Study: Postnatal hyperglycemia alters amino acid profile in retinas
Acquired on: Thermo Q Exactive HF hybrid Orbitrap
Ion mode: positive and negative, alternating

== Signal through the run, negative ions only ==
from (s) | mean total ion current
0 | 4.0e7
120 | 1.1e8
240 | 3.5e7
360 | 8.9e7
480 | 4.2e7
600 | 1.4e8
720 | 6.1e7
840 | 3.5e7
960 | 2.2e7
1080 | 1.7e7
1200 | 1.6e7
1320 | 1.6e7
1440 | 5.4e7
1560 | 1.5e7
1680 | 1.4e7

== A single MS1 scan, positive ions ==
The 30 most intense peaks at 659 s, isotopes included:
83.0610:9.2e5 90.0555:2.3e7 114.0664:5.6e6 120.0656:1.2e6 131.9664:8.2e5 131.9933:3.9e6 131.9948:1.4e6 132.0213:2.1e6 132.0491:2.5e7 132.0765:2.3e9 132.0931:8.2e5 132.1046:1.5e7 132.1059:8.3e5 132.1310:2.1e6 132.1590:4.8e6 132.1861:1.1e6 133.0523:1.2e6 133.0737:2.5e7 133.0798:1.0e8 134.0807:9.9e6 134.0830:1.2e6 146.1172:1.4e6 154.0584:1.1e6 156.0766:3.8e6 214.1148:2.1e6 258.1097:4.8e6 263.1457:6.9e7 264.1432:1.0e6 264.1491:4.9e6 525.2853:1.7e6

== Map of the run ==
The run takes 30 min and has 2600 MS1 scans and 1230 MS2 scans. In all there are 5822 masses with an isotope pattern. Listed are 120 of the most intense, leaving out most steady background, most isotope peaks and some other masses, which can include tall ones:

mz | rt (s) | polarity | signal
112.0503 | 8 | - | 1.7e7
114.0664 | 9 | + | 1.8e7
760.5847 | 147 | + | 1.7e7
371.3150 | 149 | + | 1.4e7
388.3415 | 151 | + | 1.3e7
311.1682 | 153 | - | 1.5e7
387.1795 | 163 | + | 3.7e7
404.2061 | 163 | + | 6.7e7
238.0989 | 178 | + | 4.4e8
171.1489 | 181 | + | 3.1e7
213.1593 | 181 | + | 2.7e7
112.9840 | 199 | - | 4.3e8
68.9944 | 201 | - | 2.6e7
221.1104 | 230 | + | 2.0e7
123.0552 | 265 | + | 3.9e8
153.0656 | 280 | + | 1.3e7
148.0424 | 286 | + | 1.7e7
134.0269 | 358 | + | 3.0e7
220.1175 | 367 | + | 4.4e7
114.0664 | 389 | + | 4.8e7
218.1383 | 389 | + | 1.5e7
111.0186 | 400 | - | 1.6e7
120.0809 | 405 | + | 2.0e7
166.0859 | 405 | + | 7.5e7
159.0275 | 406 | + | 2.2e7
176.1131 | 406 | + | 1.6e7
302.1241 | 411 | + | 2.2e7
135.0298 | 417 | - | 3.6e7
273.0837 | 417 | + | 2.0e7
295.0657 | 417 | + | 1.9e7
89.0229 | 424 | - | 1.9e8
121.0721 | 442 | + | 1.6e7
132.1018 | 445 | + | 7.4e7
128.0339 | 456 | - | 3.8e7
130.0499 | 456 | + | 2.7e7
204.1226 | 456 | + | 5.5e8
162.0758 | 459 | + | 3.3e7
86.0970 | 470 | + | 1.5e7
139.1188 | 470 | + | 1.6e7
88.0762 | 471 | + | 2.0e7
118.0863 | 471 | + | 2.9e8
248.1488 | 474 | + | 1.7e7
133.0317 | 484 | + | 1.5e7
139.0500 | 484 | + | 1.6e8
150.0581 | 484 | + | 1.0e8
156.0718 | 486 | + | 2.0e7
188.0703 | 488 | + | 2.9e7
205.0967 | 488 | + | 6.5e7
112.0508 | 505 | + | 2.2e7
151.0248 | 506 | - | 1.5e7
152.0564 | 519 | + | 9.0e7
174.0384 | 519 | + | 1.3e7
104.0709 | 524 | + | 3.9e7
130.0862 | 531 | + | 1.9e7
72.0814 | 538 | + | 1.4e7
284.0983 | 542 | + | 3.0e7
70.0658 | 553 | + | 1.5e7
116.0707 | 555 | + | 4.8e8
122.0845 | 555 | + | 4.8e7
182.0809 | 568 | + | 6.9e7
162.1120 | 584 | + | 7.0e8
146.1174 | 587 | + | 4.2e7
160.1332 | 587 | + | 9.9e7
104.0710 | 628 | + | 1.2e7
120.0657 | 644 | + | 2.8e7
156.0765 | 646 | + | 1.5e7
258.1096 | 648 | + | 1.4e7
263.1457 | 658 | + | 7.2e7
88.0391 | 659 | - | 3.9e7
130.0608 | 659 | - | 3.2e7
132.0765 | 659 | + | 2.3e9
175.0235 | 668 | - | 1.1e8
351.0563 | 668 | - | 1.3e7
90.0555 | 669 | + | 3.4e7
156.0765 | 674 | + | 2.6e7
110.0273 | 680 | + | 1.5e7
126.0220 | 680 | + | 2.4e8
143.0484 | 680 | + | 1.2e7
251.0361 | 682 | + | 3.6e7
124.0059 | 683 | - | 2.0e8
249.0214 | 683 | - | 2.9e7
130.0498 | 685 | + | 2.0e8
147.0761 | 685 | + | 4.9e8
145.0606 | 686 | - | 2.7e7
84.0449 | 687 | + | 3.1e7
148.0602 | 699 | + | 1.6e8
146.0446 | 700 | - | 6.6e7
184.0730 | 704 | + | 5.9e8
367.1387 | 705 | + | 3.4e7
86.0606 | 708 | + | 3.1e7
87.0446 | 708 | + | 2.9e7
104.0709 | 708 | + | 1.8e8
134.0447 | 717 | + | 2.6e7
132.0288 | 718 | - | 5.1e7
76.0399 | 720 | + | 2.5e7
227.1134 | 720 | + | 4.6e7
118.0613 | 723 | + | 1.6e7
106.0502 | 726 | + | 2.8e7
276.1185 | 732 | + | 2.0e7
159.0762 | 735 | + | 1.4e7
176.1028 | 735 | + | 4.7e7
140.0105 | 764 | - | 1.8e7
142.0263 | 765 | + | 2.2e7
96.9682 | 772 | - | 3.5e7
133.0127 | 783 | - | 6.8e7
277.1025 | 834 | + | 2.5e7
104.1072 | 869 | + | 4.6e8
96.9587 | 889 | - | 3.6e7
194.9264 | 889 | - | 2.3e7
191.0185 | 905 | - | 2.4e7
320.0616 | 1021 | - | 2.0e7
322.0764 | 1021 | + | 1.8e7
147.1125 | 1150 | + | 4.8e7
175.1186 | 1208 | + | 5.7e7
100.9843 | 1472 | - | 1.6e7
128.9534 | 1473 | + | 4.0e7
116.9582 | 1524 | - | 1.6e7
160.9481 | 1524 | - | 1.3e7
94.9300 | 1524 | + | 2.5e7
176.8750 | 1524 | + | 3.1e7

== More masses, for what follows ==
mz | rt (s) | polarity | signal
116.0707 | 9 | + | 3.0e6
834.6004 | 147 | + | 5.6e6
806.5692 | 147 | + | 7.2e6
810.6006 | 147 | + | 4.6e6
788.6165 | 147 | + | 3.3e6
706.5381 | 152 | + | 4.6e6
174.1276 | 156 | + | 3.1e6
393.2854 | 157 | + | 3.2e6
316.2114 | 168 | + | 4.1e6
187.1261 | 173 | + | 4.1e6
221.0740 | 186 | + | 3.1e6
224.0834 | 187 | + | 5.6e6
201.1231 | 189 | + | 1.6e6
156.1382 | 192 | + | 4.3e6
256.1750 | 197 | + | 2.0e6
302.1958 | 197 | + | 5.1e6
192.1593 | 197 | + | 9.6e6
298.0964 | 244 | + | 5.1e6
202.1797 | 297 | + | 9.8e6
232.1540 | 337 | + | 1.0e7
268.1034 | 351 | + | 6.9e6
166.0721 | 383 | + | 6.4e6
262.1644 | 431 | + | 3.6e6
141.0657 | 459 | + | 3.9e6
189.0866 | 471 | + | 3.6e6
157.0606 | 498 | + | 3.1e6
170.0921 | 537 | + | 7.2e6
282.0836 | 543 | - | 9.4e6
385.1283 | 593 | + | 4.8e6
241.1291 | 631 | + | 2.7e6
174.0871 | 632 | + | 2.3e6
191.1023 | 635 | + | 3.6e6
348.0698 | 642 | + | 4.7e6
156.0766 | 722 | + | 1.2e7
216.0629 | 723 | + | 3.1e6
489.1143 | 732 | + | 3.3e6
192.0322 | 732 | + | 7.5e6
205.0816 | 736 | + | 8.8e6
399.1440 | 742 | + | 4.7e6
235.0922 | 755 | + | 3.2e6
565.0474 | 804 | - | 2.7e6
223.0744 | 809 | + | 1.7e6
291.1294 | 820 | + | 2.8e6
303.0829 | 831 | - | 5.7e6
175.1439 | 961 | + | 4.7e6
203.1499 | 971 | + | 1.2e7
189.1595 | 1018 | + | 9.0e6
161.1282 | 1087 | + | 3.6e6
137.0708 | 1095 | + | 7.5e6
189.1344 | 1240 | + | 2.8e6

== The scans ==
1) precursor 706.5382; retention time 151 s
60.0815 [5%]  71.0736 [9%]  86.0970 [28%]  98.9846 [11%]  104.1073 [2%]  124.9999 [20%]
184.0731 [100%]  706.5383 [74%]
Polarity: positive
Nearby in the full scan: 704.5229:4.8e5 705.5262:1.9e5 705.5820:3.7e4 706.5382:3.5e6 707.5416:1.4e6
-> Lipid: PC 30:0 (C38H76NO8P, [M+H]+).
Peak assignments: m/z 60.0815 C3H10N+ | m/z 86.0970 C5H12N+ | m/z 98.9846 H4O4P+ | m/z 124.9999 C2H6O4P+ | m/z 184.0731 C5H15NO4P+ | m/z 706.5383 C38H77NO8P+ (precursor)

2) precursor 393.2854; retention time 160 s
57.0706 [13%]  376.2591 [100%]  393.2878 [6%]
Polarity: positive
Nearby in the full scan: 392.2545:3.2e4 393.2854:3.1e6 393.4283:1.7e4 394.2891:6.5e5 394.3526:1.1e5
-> [M+NH4]+ of C21H33N3O3; a weak lead is CC(C)(C)C(=O)Nc1cc(NC(=O)C(C)(C)C)cc(NC(=O)C(C)(C)C)c1 or something close to it. Confidence 0.51.
Peak assignments: m/z 57.0706 C4H9+ | m/z 376.2591 C21H34N3O3+ (loss of NH3) | m/z 393.2878 C21H37N4O3+ (precursor)
Candidates for C21H33N3O3 [M+NH4]+, with the chance of each: CC(C)(C)C(=O)Nc1cc(NC(=O)C(C)(C)C)cc(NC(=O)C(C)(C)C)c1 (0.41) | CC(C)(C)C(=O)Nc1ccc(NC(=O)C(C)(C)C)c(NC(=O)C(C)(C)C)c1 (0.03) | something else (0.56)

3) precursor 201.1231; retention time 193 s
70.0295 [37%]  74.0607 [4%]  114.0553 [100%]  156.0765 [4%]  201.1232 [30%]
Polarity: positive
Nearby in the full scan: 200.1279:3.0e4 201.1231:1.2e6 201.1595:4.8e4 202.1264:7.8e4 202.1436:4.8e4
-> [M+H]+ of C9H16N2O3, probably dimorpholin-4-ylmethanone, O=C(N1CCOCC1)N1CCOCC1. Confidence 0.72. Likely class: Oxazinanes.
Peak assignments: m/z 70.0295 C3H4NO+ | m/z 114.0553 C5H8NO2+ (loss of C4H9NO) | m/z 201.1232 C9H17N2O3+ (precursor)
Candidates for C9H16N2O3 [M+H]+, with the chance of each: dimorpholin-4-ylmethanone, O=C(N1CCOCC1)N1CCOCC1 (0.72) | something else (0.28)

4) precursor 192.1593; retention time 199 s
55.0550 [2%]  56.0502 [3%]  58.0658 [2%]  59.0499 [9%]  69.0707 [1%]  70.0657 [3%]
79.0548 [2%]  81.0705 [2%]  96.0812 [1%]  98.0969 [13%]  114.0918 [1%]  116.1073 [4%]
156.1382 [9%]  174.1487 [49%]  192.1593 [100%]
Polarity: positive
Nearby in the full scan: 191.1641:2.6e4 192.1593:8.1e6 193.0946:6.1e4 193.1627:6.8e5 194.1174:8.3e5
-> Triisopropanolamine, C9H21NO3, [M+H]+, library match (level 2). SMILES CC(O)CN(CC(C)O)CC(C)O.
Peak assignments: m/z 59.0499 C3H7O+ | m/z 81.0705 C6H9+ | m/z 96.0812 C6H10N+ | m/z 98.0969 C6H12N+ | m/z 114.0918 C6H12NO+ | m/z 116.1073 C6H14NO+ (loss of C3H8O2) | m/z 156.1382 C9H18NO+ (loss of 2 H2O) | m/z 174.1487 C9H20NO2+ (loss of H2O) | m/z 192.1593 C9H22NO3+ (precursor)

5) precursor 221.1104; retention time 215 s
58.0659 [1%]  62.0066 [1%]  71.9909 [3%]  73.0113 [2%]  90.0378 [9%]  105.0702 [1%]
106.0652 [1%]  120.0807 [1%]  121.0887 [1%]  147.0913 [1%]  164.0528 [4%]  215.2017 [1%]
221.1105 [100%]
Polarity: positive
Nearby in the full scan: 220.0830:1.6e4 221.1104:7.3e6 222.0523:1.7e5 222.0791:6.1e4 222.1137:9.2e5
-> C12H16N2S, seen as [M+H]+; assigned to Xylazine, Cc1cccc(C)c1NC1=NCCCS1. Confidence 0.98. Likely class: Benzene and substituted derivatives.
Peak assignments: m/z 58.0659 C3H8N+ | m/z 62.0066 CH4NS+ | m/z 71.9909 C2H2NS+ | m/z 73.0113 C3H5S+ | m/z 90.0378 C3H8NS+ | m/z 105.0702 C8H9+ | m/z 106.0652 C7H8N+ | m/z 120.0807 C8H10N+ | m/z 121.0887 C8H11N+• | m/z 147.0913 C9H11N2+ (loss of C3H6S) | m/z 164.0528 C9H10NS+ (loss of C3H7N) | m/z 221.1105 C12H17N2S+ (precursor)
Candidates for C12H16N2S [M+H]+, with the chance of each: Xylazine, Cc1cccc(C)c1NC1=NCCCS1 (0.98) | something else (0.02)

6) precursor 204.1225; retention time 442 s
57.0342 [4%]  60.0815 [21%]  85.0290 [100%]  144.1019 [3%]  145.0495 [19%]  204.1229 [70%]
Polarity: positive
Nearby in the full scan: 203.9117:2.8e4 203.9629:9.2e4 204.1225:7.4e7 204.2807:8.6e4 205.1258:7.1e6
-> Putatively Acetylcarnitine (C9H17NO4, [M+H]+): CC(=O)OC(CC(=O)[O-])C[N+](C)(C)C Lipid shorthand: CAR 2:0. Class: Fatty Acyls.
Peak assignments: m/z 57.0342 C3H5O+ | m/z 60.0815 C3H10N+ protonated trimethylamine | m/z 85.0290 C4H5O2+ acylcarnitine marker | m/z 144.1019 C7H14NO2+ (loss of C2H4O2) | m/z 145.0495 C6H9O4+ (loss of C3H9N) | m/z 204.1229 C9H18NO4+ (precursor)

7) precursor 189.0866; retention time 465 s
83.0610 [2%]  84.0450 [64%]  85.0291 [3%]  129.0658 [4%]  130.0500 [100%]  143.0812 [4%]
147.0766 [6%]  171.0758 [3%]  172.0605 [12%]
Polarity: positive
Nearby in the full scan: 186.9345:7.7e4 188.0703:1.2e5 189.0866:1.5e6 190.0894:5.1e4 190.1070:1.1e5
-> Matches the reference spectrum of Aceglutamide. Formula C7H12N2O4, ion [M+H]+, structure CC(=O)NC(CCC(N)=O)C(=O)O. Compound class: Carboxylic acids and derivatives.
Peak assignments: m/z 83.0610 C4H7N2+ | m/z 84.0450 C4H6NO+ | m/z 129.0658 C5H9N2O2+ (loss of C2H4O2) | m/z 130.0500 C5H8NO3+ (loss of C2H5NO) | m/z 143.0812 C6H11N2O2+ (loss of CH2O2) | m/z 147.0766 C5H11N2O3+ (loss of C2H2O) | m/z 171.0758 C7H11N2O3+ (loss of H2O) | m/z 172.0605 C7H10NO4+ (loss of NH3)

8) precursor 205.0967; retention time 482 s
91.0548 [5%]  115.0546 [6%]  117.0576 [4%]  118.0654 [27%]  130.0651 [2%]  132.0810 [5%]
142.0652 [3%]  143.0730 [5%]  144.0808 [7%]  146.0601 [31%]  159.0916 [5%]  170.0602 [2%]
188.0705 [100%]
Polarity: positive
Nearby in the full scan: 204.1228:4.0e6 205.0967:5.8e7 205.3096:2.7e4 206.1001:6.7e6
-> [M+H]+, C11H12N2O2, NC(Cc1c[nH]c2ccccc12)C(=O)O, Tryptophan [level 2]. (Organoheterocyclic compounds / Indoles and derivatives).
Peak assignments: m/z 91.0548 C7H7+ | m/z 115.0546 C9H7+ (loss of C2H6N2O2) | m/z 118.0654 C8H8N+ (loss of C3H5NO2) | m/z 130.0651 C9H8N+ indolylmethyl (quinolinium) | m/z 132.0810 C9H10N+ (loss of C2H3NO2) | m/z 142.0652 C10H8N+ (loss of CH5NO2) | m/z 144.0808 C10H10N+ (loss of CH3NO2) | m/z 146.0601 C9H8NO+ (loss of C2H5NO) | m/z 159.0916 C10H11N2+ tryptophan immonium | m/z 170.0602 C11H8NO+ (loss of H2O + NH3) | m/z 188.0705 C11H10NO2+ (loss of NH3)

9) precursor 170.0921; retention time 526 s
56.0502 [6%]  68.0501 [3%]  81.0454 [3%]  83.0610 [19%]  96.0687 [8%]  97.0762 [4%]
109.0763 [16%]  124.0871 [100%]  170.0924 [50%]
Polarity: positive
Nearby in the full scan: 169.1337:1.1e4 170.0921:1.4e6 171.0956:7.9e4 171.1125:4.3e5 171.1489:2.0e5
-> [M+H]+ of C7H11N3O2, probably 1-Methyl-L-histidine, Cn1cnc(CC(N)C(=O)O)c1. Confidence 0.88. Likely class: Carboxylic acids and derivatives.
Peak assignments: m/z 56.0502 C3H6N+ | m/z 83.0610 C4H7N2+ (loss of C3H5NO2) | m/z 97.0762 C5H9N2+ (loss of C2H3NO2) | m/z 109.0763 C6H9N2+ (loss of CH3NO2) | m/z 124.0871 C6H10N3+ (loss of CH2O2) | m/z 170.0924 C7H12N3O2+ (precursor)
Candidates for C7H11N3O2 [M+H]+, with the chance of each: 1-Methyl-L-histidine, Cn1cnc(CC(N)C(=O)O)c1 (0.88) | something else (0.12)

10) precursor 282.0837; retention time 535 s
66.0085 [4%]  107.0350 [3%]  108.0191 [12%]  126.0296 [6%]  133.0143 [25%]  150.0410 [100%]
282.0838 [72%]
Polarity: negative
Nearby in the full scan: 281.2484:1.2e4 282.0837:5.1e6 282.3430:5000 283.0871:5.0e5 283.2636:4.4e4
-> Guanosine, C10H13N5O5, [M-H]-, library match (level 2). SMILES N=c1nc(O)c2ncn(C3OC(CO)C(O)C3O)c2[nH]1. Compound class: Nucleosides, nucleotides, and analogues / Purine nucleosides.
Peak assignments: m/z 107.0350 C3H7O4- | m/z 133.0143 C4H5O5- | m/z 150.0410 C4H8NO5- | m/z 282.0838 C10H12N5O5- (precursor)

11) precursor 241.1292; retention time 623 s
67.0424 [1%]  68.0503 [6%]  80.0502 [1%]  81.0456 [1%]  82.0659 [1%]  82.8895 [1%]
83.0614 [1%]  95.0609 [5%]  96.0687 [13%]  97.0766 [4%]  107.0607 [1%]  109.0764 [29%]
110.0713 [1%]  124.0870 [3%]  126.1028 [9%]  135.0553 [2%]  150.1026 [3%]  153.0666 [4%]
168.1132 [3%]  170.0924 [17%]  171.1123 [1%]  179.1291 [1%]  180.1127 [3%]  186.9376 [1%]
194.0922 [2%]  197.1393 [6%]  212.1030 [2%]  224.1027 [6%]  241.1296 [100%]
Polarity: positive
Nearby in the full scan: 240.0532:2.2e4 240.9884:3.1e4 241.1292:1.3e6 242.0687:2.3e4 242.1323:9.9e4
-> Putatively Anserine (C10H16N4O3, [M+H]+): n1(C)cncc1CC(N=C(O)CCN)C(=O)O. Belongs to Organic acids and derivatives > Peptidomimetics.
Peak assignments: m/z 68.0503 C4H6N+ | m/z 81.0456 C4H5N2+ | m/z 82.0659 C5H8N+ | m/z 83.0614 C4H7N2+ | m/z 95.0609 C5H7N2+ | m/z 97.0766 C5H9N2+ | m/z 107.0607 C6H7N2+ | m/z 109.0764 C6H9N2+ | m/z 124.0870 C6H10N3+ | m/z 126.1028 C6H12N3+ | m/z 135.0553 C7H7N2O+ | m/z 150.1026 C8H12N3+ (loss of C2H5NO3) | m/z 153.0666 C7H9N2O2+ (loss of C3H8N2O) | m/z 168.1132 C8H14N3O+ (loss of C2H3NO2) | m/z 170.0924 C7H12N3O2+ (loss of C3H5NO) | m/z 179.1291 C9H15N4+ (loss of CH2O3) | m/z 180.1127 C9H14N3O+ (loss of CH3NO2) | m/z 194.0922 C9H12N3O2+ (loss of CH5NO) | m/z 197.1393 C9H17N4O+ (loss of CO2) | m/z 212.1030 C9H14N3O3+ (loss of CH3N) | m/z 224.1027 C10H14N3O3+ (loss of NH3) | m/z 241.1296 C10H17N4O3+ (precursor)

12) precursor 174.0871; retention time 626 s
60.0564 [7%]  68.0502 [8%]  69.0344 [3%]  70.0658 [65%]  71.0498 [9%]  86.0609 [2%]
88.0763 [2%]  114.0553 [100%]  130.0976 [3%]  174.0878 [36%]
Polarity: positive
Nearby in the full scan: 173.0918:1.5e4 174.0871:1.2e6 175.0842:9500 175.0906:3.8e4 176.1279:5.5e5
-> Tentatively 2-oxoarginine, N=C(N)NCCCC(=O)C(=O)O (C6H11N3O3, [M+H]+). Confidence 0.70. Likely class: Carboxylic acids and derivatives.
Peak assignments: m/z 68.0502 C4H6N+ | m/z 70.0658 C4H8N+ | m/z 71.0498 C4H7O+ | m/z 114.0553 C5H8NO2+ (loss of CH4N2O) | m/z 174.0878 C6H12N3O3+ (precursor)
Candidates for C6H11N3O3 [M+H]+, with the chance of each: 2-oxoarginine, N=C(N)NCCCC(=O)C(=O)O (0.70) | something else (0.30)

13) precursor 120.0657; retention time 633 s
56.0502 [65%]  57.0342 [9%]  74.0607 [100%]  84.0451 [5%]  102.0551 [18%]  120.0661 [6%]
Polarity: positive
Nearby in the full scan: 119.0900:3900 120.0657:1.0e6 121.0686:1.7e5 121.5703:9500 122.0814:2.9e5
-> [M+H]+, C4H9NO3, C(N)(C(=O)O)C(C)O, threonine [level 2]. Class: Organic acids and derivatives / Carboxylic acids and derivatives.
Peak assignments: m/z 56.0502 C3H6N+ (loss of CH2O2 + H2O) | m/z 57.0342 C3H5O+ (loss of CH5NO2) | m/z 74.0607 C3H8NO+ (loss of CH2O2) | m/z 84.0451 C4H6NO+ (loss of 2 H2O) | m/z 102.0551 C4H8NO2+ (loss of H2O) | m/z 120.0661 C4H10NO3+ (precursor)

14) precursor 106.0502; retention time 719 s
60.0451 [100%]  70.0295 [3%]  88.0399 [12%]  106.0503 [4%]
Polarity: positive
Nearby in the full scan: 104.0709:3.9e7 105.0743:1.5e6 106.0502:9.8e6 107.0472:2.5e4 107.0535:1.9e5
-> C3H7NO3, seen as [M+H]+; assigned to SERINE, NC(CO)C(=O)O. Confidence 0.92. Likely class: Carboxylic acids and derivatives.
Peak assignments: m/z 60.0451 C2H6NO+ (loss of CH2O2) | m/z 88.0399 C3H6NO2+ (loss of H2O) | m/z 106.0503 C3H8NO3+ (precursor)
Candidates for C3H7NO3 [M+H]+, with the chance of each: SERINE, NC(CO)C(=O)O (0.92) | something else (0.08)

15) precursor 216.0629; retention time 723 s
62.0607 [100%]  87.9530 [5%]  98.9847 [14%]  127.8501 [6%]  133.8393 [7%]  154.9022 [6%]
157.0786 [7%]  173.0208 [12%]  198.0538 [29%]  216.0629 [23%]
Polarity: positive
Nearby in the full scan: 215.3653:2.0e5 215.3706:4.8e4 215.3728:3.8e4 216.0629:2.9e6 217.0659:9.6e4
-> [M+H]+ of C5H14NO6P, probably glycerol-3-phosphoethanolamine, NCCOP(=O)(O)OCC(O)CO. Confidence 0.85. Likely class: Glycerophospholipids.
Peak assignments: m/z 62.0607 C2H8NO+ | m/z 98.9847 H4O4P+ | m/z 173.0208 C3H10O6P+ (loss of C2H5N) | m/z 198.0538 C5H13NO5P+ (loss of H2O) | m/z 216.0629 C5H15NO6P+ (precursor)
Candidates for C5H14NO6P [M+H]+, with the chance of each: glycerol-3-phosphoethanolamine, NCCOP(=O)(O)OCC(O)CO (0.85) | something else (0.15)

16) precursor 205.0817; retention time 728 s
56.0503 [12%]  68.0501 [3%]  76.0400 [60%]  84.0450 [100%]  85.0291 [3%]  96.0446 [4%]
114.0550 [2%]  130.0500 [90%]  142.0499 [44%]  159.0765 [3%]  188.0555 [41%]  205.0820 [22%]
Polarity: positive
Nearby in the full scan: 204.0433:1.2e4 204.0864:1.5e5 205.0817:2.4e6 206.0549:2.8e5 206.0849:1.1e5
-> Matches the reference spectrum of Glutamylglycine. Formula C7H12N2O5, ion [M+H]+, structure NC(CCC(=O)NCC(=O)O)C(=O)O. Compound class: Organic acids and derivatives > Carboxylic acids and derivatives.
Peak assignments: m/z 56.0503 C3H6N+ | m/z 68.0501 C4H6N+ | m/z 76.0400 C2H6NO2+ | m/z 84.0450 C4H6NO+ | m/z 85.0291 C4H5O2+ | m/z 96.0446 C5H6NO+ | m/z 114.0550 C5H8NO2+ (loss of C2H5NO3) | m/z 130.0500 C5H8NO3+ (loss of C2H5NO2) | m/z 142.0499 C6H8NO3+ (loss of CH5NO2) | m/z 159.0765 C6H11N2O3+ (loss of CH2O2) | m/z 188.0555 C7H10NO5+ (loss of NH3) | m/z 205.0820 C7H13N2O5+ (precursor)

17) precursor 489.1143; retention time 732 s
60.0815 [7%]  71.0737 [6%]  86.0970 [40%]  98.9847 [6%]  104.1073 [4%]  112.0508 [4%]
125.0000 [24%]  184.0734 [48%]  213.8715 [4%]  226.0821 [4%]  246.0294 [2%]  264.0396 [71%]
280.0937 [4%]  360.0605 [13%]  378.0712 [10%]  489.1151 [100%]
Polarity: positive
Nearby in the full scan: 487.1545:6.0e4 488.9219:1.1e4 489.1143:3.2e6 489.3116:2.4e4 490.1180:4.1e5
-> Level 2: Citicoline | C14H27N4O11P2 | [M]+ | C[N+](C)(C)CCOP(=O)(O)OP(=O)(O)OCC1OC(n2ccc(N)nc2=O)C(O)C1O. Belongs to Nucleosides, nucleotides, and analogues > Pyrimidine nucleotides.
Peak assignments: m/z 60.0815 C3H10N+ protonated trimethylamine | m/z 86.0970 C5H12N+ | m/z 98.9847 H4O4P+ | m/z 104.1073 C5H14NO+ choline | m/z 112.0508 C4H6N3O+ | m/z 125.0000 C2H6O4P+ | m/z 184.0734 C5H15NO4P+ phosphocholine head group | m/z 226.0821 C9H12N3O4+ | m/z 264.0396 C5H16NO7P2+ | m/z 280.0937 C12H14N3O5+ | m/z 489.1151 C14H27N4O11P2+ (precursor)

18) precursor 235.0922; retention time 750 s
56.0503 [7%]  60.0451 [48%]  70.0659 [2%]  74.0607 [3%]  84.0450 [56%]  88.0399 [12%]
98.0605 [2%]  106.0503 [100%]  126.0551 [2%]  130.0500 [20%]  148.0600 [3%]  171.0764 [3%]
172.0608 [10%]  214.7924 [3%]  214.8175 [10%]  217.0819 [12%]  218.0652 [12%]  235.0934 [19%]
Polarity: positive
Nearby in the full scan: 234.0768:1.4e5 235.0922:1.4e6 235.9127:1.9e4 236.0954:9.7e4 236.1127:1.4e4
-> [M+H]+ of C8H14N2O6; a weak lead is H-glu-ser-oh, NC(CCC(=O)O)C(=O)NC(CO)C(=O)O or something close to it. Confidence 0.67. Likely class: Carboxylic acids and derivatives.
Peak assignments: m/z 56.0503 C3H6N+ | m/z 60.0451 C2H6NO+ | m/z 84.0450 C4H6NO+ | m/z 88.0399 C3H6NO2+ | m/z 106.0503 C3H8NO3+ | m/z 130.0500 C5H8NO3+ | m/z 172.0608 C7H10NO4+ (loss of CH5NO2) | m/z 217.0819 C8H13N2O5+ (loss of H2O) | m/z 235.0934 C8H15N2O6+ (precursor)

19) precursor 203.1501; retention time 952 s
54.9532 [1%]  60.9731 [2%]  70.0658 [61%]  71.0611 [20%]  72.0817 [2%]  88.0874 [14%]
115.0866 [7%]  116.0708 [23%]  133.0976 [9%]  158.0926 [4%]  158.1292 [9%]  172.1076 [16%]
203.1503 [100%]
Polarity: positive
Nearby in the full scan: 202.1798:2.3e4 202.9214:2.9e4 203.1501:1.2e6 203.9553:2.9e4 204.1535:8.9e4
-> [M+H]+, C8H18N4O2, CN=C(NC)NCCCC(N)C(=O)O, Symmetric dimethylarginine [level 2] Could also be N,N-dimethylarginine (CN(C)C(=N)NCCCC(N)C(=O)O). (Organic acids and derivatives > Carboxylic acids and derivatives).
Peak assignments: m/z 70.0658 C4H8N+ | m/z 71.0611 C3H7N2+ | m/z 72.0817 C4H10N+ | m/z 88.0874 C3H10N3+ | m/z 115.0866 C5H11N2O+ (loss of C3H8N2O) | m/z 116.0708 C5H10NO2+ (loss of C3H9N3) | m/z 133.0976 C5H13N2O2+ (loss of C3H6N2) | m/z 158.1292 C7H16N3O+ (loss of CH3NO) | m/z 172.1076 C7H14N3O2+ (loss of CH5N) | m/z 203.1503 C8H19N4O2+ (precursor)

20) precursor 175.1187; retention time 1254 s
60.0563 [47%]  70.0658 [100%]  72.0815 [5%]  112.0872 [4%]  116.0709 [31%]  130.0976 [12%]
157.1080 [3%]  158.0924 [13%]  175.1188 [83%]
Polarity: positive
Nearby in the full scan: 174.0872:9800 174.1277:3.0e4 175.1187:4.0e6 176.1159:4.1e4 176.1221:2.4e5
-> Level 2: Arginine | C6H14N4O2 | [M+H]+ | N=C(N)NCCCC(N)C(=O)O. Compound class: Organic acids and derivatives > Carboxylic acids and derivatives.
Peak assignments: m/z 70.0658 C4H8N+ | m/z 72.0815 C4H10N+ | m/z 112.0872 C5H10N3+ (loss of CH5NO2) | m/z 116.0709 C5H10NO2+ (loss of CH5N3) | m/z 130.0976 C5H12N3O+ (loss of CH3NO) | m/z 158.0924 C6H12N3O2+ (loss of NH3) | m/z 175.1188 C6H15N4O2+ (precursor)

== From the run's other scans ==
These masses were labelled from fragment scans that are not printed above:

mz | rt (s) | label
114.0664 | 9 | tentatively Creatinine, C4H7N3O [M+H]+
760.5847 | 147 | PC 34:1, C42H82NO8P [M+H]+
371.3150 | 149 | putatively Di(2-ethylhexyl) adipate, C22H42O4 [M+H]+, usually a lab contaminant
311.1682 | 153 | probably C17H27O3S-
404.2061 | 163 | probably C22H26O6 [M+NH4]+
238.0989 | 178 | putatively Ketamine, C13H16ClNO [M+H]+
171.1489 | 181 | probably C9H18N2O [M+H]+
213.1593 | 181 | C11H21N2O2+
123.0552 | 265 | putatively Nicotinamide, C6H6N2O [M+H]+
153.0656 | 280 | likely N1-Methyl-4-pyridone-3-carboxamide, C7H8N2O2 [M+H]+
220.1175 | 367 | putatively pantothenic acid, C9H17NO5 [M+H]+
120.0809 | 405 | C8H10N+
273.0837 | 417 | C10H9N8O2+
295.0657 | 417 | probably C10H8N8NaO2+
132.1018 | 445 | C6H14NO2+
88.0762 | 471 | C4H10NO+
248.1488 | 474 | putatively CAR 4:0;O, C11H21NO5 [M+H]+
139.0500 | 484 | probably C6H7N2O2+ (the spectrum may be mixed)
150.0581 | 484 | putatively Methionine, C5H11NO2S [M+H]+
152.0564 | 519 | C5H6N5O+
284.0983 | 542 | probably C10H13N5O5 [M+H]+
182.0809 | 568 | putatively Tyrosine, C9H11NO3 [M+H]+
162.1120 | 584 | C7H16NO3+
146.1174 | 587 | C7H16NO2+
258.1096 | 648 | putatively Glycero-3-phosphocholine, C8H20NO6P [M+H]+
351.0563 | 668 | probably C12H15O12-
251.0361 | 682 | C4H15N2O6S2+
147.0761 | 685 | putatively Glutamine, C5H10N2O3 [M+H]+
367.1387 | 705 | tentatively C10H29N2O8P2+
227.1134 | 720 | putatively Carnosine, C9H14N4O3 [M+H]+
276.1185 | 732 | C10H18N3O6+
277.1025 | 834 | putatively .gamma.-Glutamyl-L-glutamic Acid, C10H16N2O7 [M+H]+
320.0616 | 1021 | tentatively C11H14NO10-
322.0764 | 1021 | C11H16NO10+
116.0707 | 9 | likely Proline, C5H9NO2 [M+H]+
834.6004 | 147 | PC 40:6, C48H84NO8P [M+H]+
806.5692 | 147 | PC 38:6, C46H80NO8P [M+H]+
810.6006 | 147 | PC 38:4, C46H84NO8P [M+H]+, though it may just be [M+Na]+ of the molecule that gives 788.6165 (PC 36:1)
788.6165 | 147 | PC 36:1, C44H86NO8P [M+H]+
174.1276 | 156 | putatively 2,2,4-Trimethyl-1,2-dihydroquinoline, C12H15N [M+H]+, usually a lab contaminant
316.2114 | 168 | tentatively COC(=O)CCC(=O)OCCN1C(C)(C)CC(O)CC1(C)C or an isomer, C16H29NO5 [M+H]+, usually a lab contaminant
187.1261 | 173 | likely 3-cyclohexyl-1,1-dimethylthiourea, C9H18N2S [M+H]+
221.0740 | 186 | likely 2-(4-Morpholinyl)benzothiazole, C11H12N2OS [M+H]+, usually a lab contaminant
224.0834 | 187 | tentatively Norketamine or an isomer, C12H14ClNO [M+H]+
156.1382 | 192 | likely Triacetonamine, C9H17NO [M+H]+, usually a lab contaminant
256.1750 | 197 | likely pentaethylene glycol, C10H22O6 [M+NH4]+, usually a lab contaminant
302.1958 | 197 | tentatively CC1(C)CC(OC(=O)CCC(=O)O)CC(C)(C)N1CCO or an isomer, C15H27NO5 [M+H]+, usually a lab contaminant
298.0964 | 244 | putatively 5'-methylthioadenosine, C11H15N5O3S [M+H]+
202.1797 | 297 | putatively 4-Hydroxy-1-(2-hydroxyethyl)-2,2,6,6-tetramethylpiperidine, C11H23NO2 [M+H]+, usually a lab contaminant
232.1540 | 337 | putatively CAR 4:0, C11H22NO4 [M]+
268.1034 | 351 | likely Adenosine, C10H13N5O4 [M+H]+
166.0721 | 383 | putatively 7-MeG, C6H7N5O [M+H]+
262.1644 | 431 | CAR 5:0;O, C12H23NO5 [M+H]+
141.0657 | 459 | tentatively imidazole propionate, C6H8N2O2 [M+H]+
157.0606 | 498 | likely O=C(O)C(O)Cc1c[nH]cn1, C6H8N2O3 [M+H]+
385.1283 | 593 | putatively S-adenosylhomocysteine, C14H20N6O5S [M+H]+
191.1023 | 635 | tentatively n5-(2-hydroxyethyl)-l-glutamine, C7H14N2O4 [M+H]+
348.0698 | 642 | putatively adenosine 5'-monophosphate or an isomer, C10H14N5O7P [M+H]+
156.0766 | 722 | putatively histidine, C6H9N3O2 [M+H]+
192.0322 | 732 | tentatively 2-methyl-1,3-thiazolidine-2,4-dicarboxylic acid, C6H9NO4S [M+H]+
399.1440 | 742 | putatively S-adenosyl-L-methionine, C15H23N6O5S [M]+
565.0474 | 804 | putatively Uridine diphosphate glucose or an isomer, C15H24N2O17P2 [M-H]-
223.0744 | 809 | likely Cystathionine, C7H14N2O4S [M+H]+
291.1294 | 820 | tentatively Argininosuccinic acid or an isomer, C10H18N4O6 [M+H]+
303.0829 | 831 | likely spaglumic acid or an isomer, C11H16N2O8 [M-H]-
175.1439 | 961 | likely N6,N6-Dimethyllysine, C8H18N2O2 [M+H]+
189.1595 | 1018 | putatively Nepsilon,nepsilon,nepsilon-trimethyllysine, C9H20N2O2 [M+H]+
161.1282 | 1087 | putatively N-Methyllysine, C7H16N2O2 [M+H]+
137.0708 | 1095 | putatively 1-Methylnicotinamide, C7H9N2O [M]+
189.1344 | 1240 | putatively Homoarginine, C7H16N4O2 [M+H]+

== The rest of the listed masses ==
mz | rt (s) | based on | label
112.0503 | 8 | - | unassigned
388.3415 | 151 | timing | probably [M+NH4]+ of the molecule that gives 371.3150 (putatively Di(2-ethylhexyl) adipate), usually a lab contaminant
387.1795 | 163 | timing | probably [M+H]+ of the molecule that gives 404.2061 (C22H26O6)
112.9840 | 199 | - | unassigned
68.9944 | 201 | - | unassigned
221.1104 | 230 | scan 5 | Xylazine, C12H16N2S [M+H]+
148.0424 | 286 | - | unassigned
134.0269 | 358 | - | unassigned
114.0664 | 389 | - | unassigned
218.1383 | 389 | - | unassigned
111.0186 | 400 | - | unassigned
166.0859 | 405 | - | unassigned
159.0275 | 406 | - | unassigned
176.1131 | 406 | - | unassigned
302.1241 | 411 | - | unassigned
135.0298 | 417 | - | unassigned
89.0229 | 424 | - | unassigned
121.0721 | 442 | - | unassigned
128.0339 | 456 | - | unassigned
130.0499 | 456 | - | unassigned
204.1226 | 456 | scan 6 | putatively Acetylcarnitine, C9H17NO4 [M+H]+
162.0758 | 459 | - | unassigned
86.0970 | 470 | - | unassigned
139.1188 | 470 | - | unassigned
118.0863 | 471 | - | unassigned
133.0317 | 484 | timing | probably [M+H-NH3]+ of the molecule that gives 150.0581 (putatively Methionine)
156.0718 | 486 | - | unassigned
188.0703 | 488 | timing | probably [M+H-NH3]+ of the molecule that gives 205.0967 (putatively Tryptophan)
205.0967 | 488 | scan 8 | putatively Tryptophan, C11H12N2O2 [M+H]+
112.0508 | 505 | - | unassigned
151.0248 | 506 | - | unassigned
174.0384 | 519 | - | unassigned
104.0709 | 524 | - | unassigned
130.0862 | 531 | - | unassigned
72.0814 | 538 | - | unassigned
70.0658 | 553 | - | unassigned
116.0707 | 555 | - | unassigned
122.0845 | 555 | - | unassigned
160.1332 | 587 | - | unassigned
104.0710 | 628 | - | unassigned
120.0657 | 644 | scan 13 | putatively threonine, C4H9NO3 [M+H]+
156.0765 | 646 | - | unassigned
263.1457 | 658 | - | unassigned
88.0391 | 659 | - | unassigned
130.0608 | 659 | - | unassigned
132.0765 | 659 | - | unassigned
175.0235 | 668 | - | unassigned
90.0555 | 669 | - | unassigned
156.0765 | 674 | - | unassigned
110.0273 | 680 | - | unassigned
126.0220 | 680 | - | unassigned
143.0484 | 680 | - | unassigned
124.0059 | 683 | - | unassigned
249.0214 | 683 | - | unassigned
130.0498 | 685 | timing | probably [M+H-NH3]+ of the molecule that gives 147.0761 (putatively Glutamine)
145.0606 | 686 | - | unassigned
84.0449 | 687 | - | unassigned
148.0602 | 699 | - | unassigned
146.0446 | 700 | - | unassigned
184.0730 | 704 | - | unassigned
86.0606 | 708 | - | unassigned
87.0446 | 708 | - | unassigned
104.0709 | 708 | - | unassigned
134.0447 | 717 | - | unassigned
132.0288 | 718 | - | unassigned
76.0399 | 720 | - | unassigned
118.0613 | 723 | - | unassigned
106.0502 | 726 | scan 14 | SERINE, C3H7NO3 [M+H]+
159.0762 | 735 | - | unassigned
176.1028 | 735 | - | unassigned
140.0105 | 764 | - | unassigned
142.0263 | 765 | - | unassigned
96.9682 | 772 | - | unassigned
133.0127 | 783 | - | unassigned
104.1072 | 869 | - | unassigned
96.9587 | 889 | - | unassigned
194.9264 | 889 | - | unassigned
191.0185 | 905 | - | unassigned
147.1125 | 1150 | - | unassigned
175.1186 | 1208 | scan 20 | putatively Arginine, C6H14N4O2 [M+H]+
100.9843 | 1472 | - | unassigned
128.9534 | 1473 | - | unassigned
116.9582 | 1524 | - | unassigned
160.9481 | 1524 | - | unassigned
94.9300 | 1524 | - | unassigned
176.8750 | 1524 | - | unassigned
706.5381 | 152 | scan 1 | PC 30:0, C38H76NO8P [M+H]+
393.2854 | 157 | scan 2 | tentatively CC(C)(C)C(=O)Nc1cc(NC(=O)C(C)(C)C)cc(NC(=O)C(C)(C)C)c1 or an isomer, C21H33N3O3 [M+NH4]+, usually a lab contaminant
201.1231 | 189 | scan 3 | likely dimorpholin-4-ylmethanone, C9H16N2O3 [M+H]+, usually a lab contaminant
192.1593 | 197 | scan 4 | putatively Triisopropanolamine, C9H21NO3 [M+H]+, usually a lab contaminant
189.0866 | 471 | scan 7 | putatively Aceglutamide, C7H12N2O4 [M+H]+
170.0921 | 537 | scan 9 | likely 1-Methyl-L-histidine, C7H11N3O2 [M+H]+
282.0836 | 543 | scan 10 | putatively Guanosine, C10H13N5O5 [M-H]-
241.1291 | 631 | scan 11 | putatively Anserine, C10H16N4O3 [M+H]+
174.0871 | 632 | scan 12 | tentatively 2-oxoarginine, C6H11N3O3 [M+H]+
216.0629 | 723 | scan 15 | likely glycerol-3-phosphoethanolamine, C5H14NO6P [M+H]+
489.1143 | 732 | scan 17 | putatively Citicoline, C14H27N4O11P2 [M]+
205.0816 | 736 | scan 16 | putatively Glutamylglycine, C7H12N2O5 [M+H]+
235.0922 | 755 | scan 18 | tentatively H-glu-ser-oh or an isomer, C8H14N2O6 [M+H]+
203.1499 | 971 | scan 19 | putatively Symmetric dimethylarginine or an isomer, C8H18N4O2 [M+H]+

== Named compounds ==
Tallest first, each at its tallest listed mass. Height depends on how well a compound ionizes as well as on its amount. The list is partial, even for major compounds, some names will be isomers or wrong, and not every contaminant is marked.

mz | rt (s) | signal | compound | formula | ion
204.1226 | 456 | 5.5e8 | putatively Acetylcarnitine | C9H17NO4 | [M+H]+
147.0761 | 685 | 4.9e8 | putatively Glutamine | C5H10N2O3 | [M+H]+
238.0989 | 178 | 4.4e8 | putatively Ketamine | C13H16ClNO | [M+H]+
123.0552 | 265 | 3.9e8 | putatively Nicotinamide | C6H6N2O | [M+H]+
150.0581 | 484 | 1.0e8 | putatively Methionine | C5H11NO2S | [M+H]+
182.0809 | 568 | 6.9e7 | putatively Tyrosine | C9H11NO3 | [M+H]+
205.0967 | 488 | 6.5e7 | putatively Tryptophan | C11H12N2O2 | [M+H]+
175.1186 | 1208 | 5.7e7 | putatively Arginine | C6H14N4O2 | [M+H]+
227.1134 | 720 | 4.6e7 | putatively Carnosine | C9H14N4O3 | [M+H]+
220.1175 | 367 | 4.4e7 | putatively pantothenic acid | C9H17NO5 | [M+H]+
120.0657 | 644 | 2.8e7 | putatively threonine | C4H9NO3 | [M+H]+
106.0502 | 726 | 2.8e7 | SERINE | C3H7NO3 | [M+H]+
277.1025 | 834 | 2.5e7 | putatively .gamma.-Glutamyl-L-glutamic Acid | C10H16N2O7 | [M+H]+
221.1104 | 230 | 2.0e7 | Xylazine | C12H16N2S | [M+H]+
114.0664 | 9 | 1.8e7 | tentatively Creatinine | C4H7N3O | [M+H]+
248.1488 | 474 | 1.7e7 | putatively CAR 4:0;O | C11H21NO5 | [M+H]+
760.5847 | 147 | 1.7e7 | PC 34:1 | C42H82NO8P | [M+H]+
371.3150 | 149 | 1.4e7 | putatively Di(2-ethylhexyl) adipate, usually a lab contaminant | C22H42O4 | [M+H]+
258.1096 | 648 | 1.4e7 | putatively Glycero-3-phosphocholine | C8H20NO6P | [M+H]+
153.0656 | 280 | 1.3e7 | likely N1-Methyl-4-pyridone-3-carboxamide | C7H8N2O2 | [M+H]+
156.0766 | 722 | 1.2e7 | putatively histidine | C6H9N3O2 | [M+H]+
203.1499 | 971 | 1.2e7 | putatively Symmetric dimethylarginine or an isomer | C8H18N4O2 | [M+H]+
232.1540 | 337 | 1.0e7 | putatively CAR 4:0 | C11H22NO4 | [M]+
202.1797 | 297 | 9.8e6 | putatively 4-Hydroxy-1-(2-hydroxyethyl)-2,2,6,6-tetramethylpiperidine, usually a lab contaminant | C11H23NO2 | [M+H]+
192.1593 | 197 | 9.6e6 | putatively Triisopropanolamine, usually a lab contaminant | C9H21NO3 | [M+H]+
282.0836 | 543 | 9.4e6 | putatively Guanosine | C10H13N5O5 | [M-H]-
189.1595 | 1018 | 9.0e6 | putatively Nepsilon,nepsilon,nepsilon-trimethyllysine | C9H20N2O2 | [M+H]+
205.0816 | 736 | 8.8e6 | putatively Glutamylglycine | C7H12N2O5 | [M+H]+
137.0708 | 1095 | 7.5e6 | putatively 1-Methylnicotinamide | C7H9N2O | [M]+
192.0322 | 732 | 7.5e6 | tentatively 2-methyl-1,3-thiazolidine-2,4-dicarboxylic acid | C6H9NO4S | [M+H]+
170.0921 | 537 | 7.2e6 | likely 1-Methyl-L-histidine | C7H11N3O2 | [M+H]+
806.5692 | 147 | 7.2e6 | PC 38:6 | C46H80NO8P | [M+H]+
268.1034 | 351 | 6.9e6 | likely Adenosine | C10H13N5O4 | [M+H]+
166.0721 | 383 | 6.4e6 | putatively 7-MeG | C6H7N5O | [M+H]+
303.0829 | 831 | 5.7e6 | likely spaglumic acid or an isomer | C11H16N2O8 | [M-H]-
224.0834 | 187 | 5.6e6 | tentatively Norketamine or an isomer | C12H14ClNO | [M+H]+
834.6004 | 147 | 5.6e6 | PC 40:6 | C48H84NO8P | [M+H]+
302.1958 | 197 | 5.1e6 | tentatively CC1(C)CC(OC(=O)CCC(=O)O)CC(C)(C)N1CCO or an isomer, usually a lab contaminant | C15H27NO5 | [M+H]+
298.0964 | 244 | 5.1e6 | putatively 5'-methylthioadenosine | C11H15N5O3S | [M+H]+
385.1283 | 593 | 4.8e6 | putatively S-adenosylhomocysteine | C14H20N6O5S | [M+H]+
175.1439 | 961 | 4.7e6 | likely N6,N6-Dimethyllysine | C8H18N2O2 | [M+H]+
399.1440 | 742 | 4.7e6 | putatively S-adenosyl-L-methionine | C15H23N6O5S | [M]+
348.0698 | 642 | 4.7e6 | putatively adenosine 5'-monophosphate or an isomer | C10H14N5O7P | [M+H]+
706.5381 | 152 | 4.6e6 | PC 30:0 | C38H76NO8P | [M+H]+
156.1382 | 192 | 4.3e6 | likely Triacetonamine, usually a lab contaminant | C9H17NO | [M+H]+
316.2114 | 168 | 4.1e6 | tentatively COC(=O)CCC(=O)OCCN1C(C)(C)CC(O)CC1(C)C or an isomer, usually a lab contaminant | C16H29NO5 | [M+H]+
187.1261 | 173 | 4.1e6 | likely 3-cyclohexyl-1,1-dimethylthiourea | C9H18N2S | [M+H]+
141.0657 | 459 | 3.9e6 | tentatively imidazole propionate | C6H8N2O2 | [M+H]+
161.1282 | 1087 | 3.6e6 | putatively N-Methyllysine | C7H16N2O2 | [M+H]+
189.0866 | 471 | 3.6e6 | putatively Aceglutamide | C7H12N2O4 | [M+H]+
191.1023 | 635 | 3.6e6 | tentatively n5-(2-hydroxyethyl)-l-glutamine | C7H14N2O4 | [M+H]+
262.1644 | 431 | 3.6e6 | CAR 5:0;O | C12H23NO5 | [M+H]+
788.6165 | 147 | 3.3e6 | PC 36:1 | C44H86NO8P | [M+H]+
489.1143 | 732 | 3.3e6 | putatively Citicoline | C14H27N4O11P2 | [M]+
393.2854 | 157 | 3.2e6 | tentatively CC(C)(C)C(=O)Nc1cc(NC(=O)C(C)(C)C)cc(NC(=O)C(C)(C)C)c1 or an isomer, usually a lab contaminant | C21H33N3O3 | [M+NH4]+
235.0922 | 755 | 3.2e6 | tentatively H-glu-ser-oh or an isomer | C8H14N2O6 | [M+H]+
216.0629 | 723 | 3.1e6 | likely glycerol-3-phosphoethanolamine | C5H14NO6P | [M+H]+
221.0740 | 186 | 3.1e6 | likely 2-(4-Morpholinyl)benzothiazole, usually a lab contaminant | C11H12N2OS | [M+H]+
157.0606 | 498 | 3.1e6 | likely O=C(O)C(O)Cc1c[nH]cn1 | C6H8N2O3 | [M+H]+
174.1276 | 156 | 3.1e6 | putatively 2,2,4-Trimethyl-1,2-dihydroquinoline, usually a lab contaminant | C12H15N | [M+H]+
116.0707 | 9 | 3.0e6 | likely Proline | C5H9NO2 | [M+H]+
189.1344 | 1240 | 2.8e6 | putatively Homoarginine | C7H16N4O2 | [M+H]+
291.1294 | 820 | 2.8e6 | tentatively Argininosuccinic acid or an isomer | C10H18N4O6 | [M+H]+
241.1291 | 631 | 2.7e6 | putatively Anserine | C10H16N4O3 | [M+H]+
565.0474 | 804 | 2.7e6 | putatively Uridine diphosphate glucose or an isomer | C15H24N2O17P2 | [M-H]-
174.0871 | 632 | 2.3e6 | tentatively 2-oxoarginine | C6H11N3O3 | [M+H]+
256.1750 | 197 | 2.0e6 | likely pentaethylene glycol, usually a lab contaminant | C10H22O6 | [M+NH4]+
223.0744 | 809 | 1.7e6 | likely Cystathionine | C7H14N2O4S | [M+H]+
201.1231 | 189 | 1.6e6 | likely dimorpholin-4-ylmethanone, usually a lab contaminant | C9H16N2O3 | [M+H]+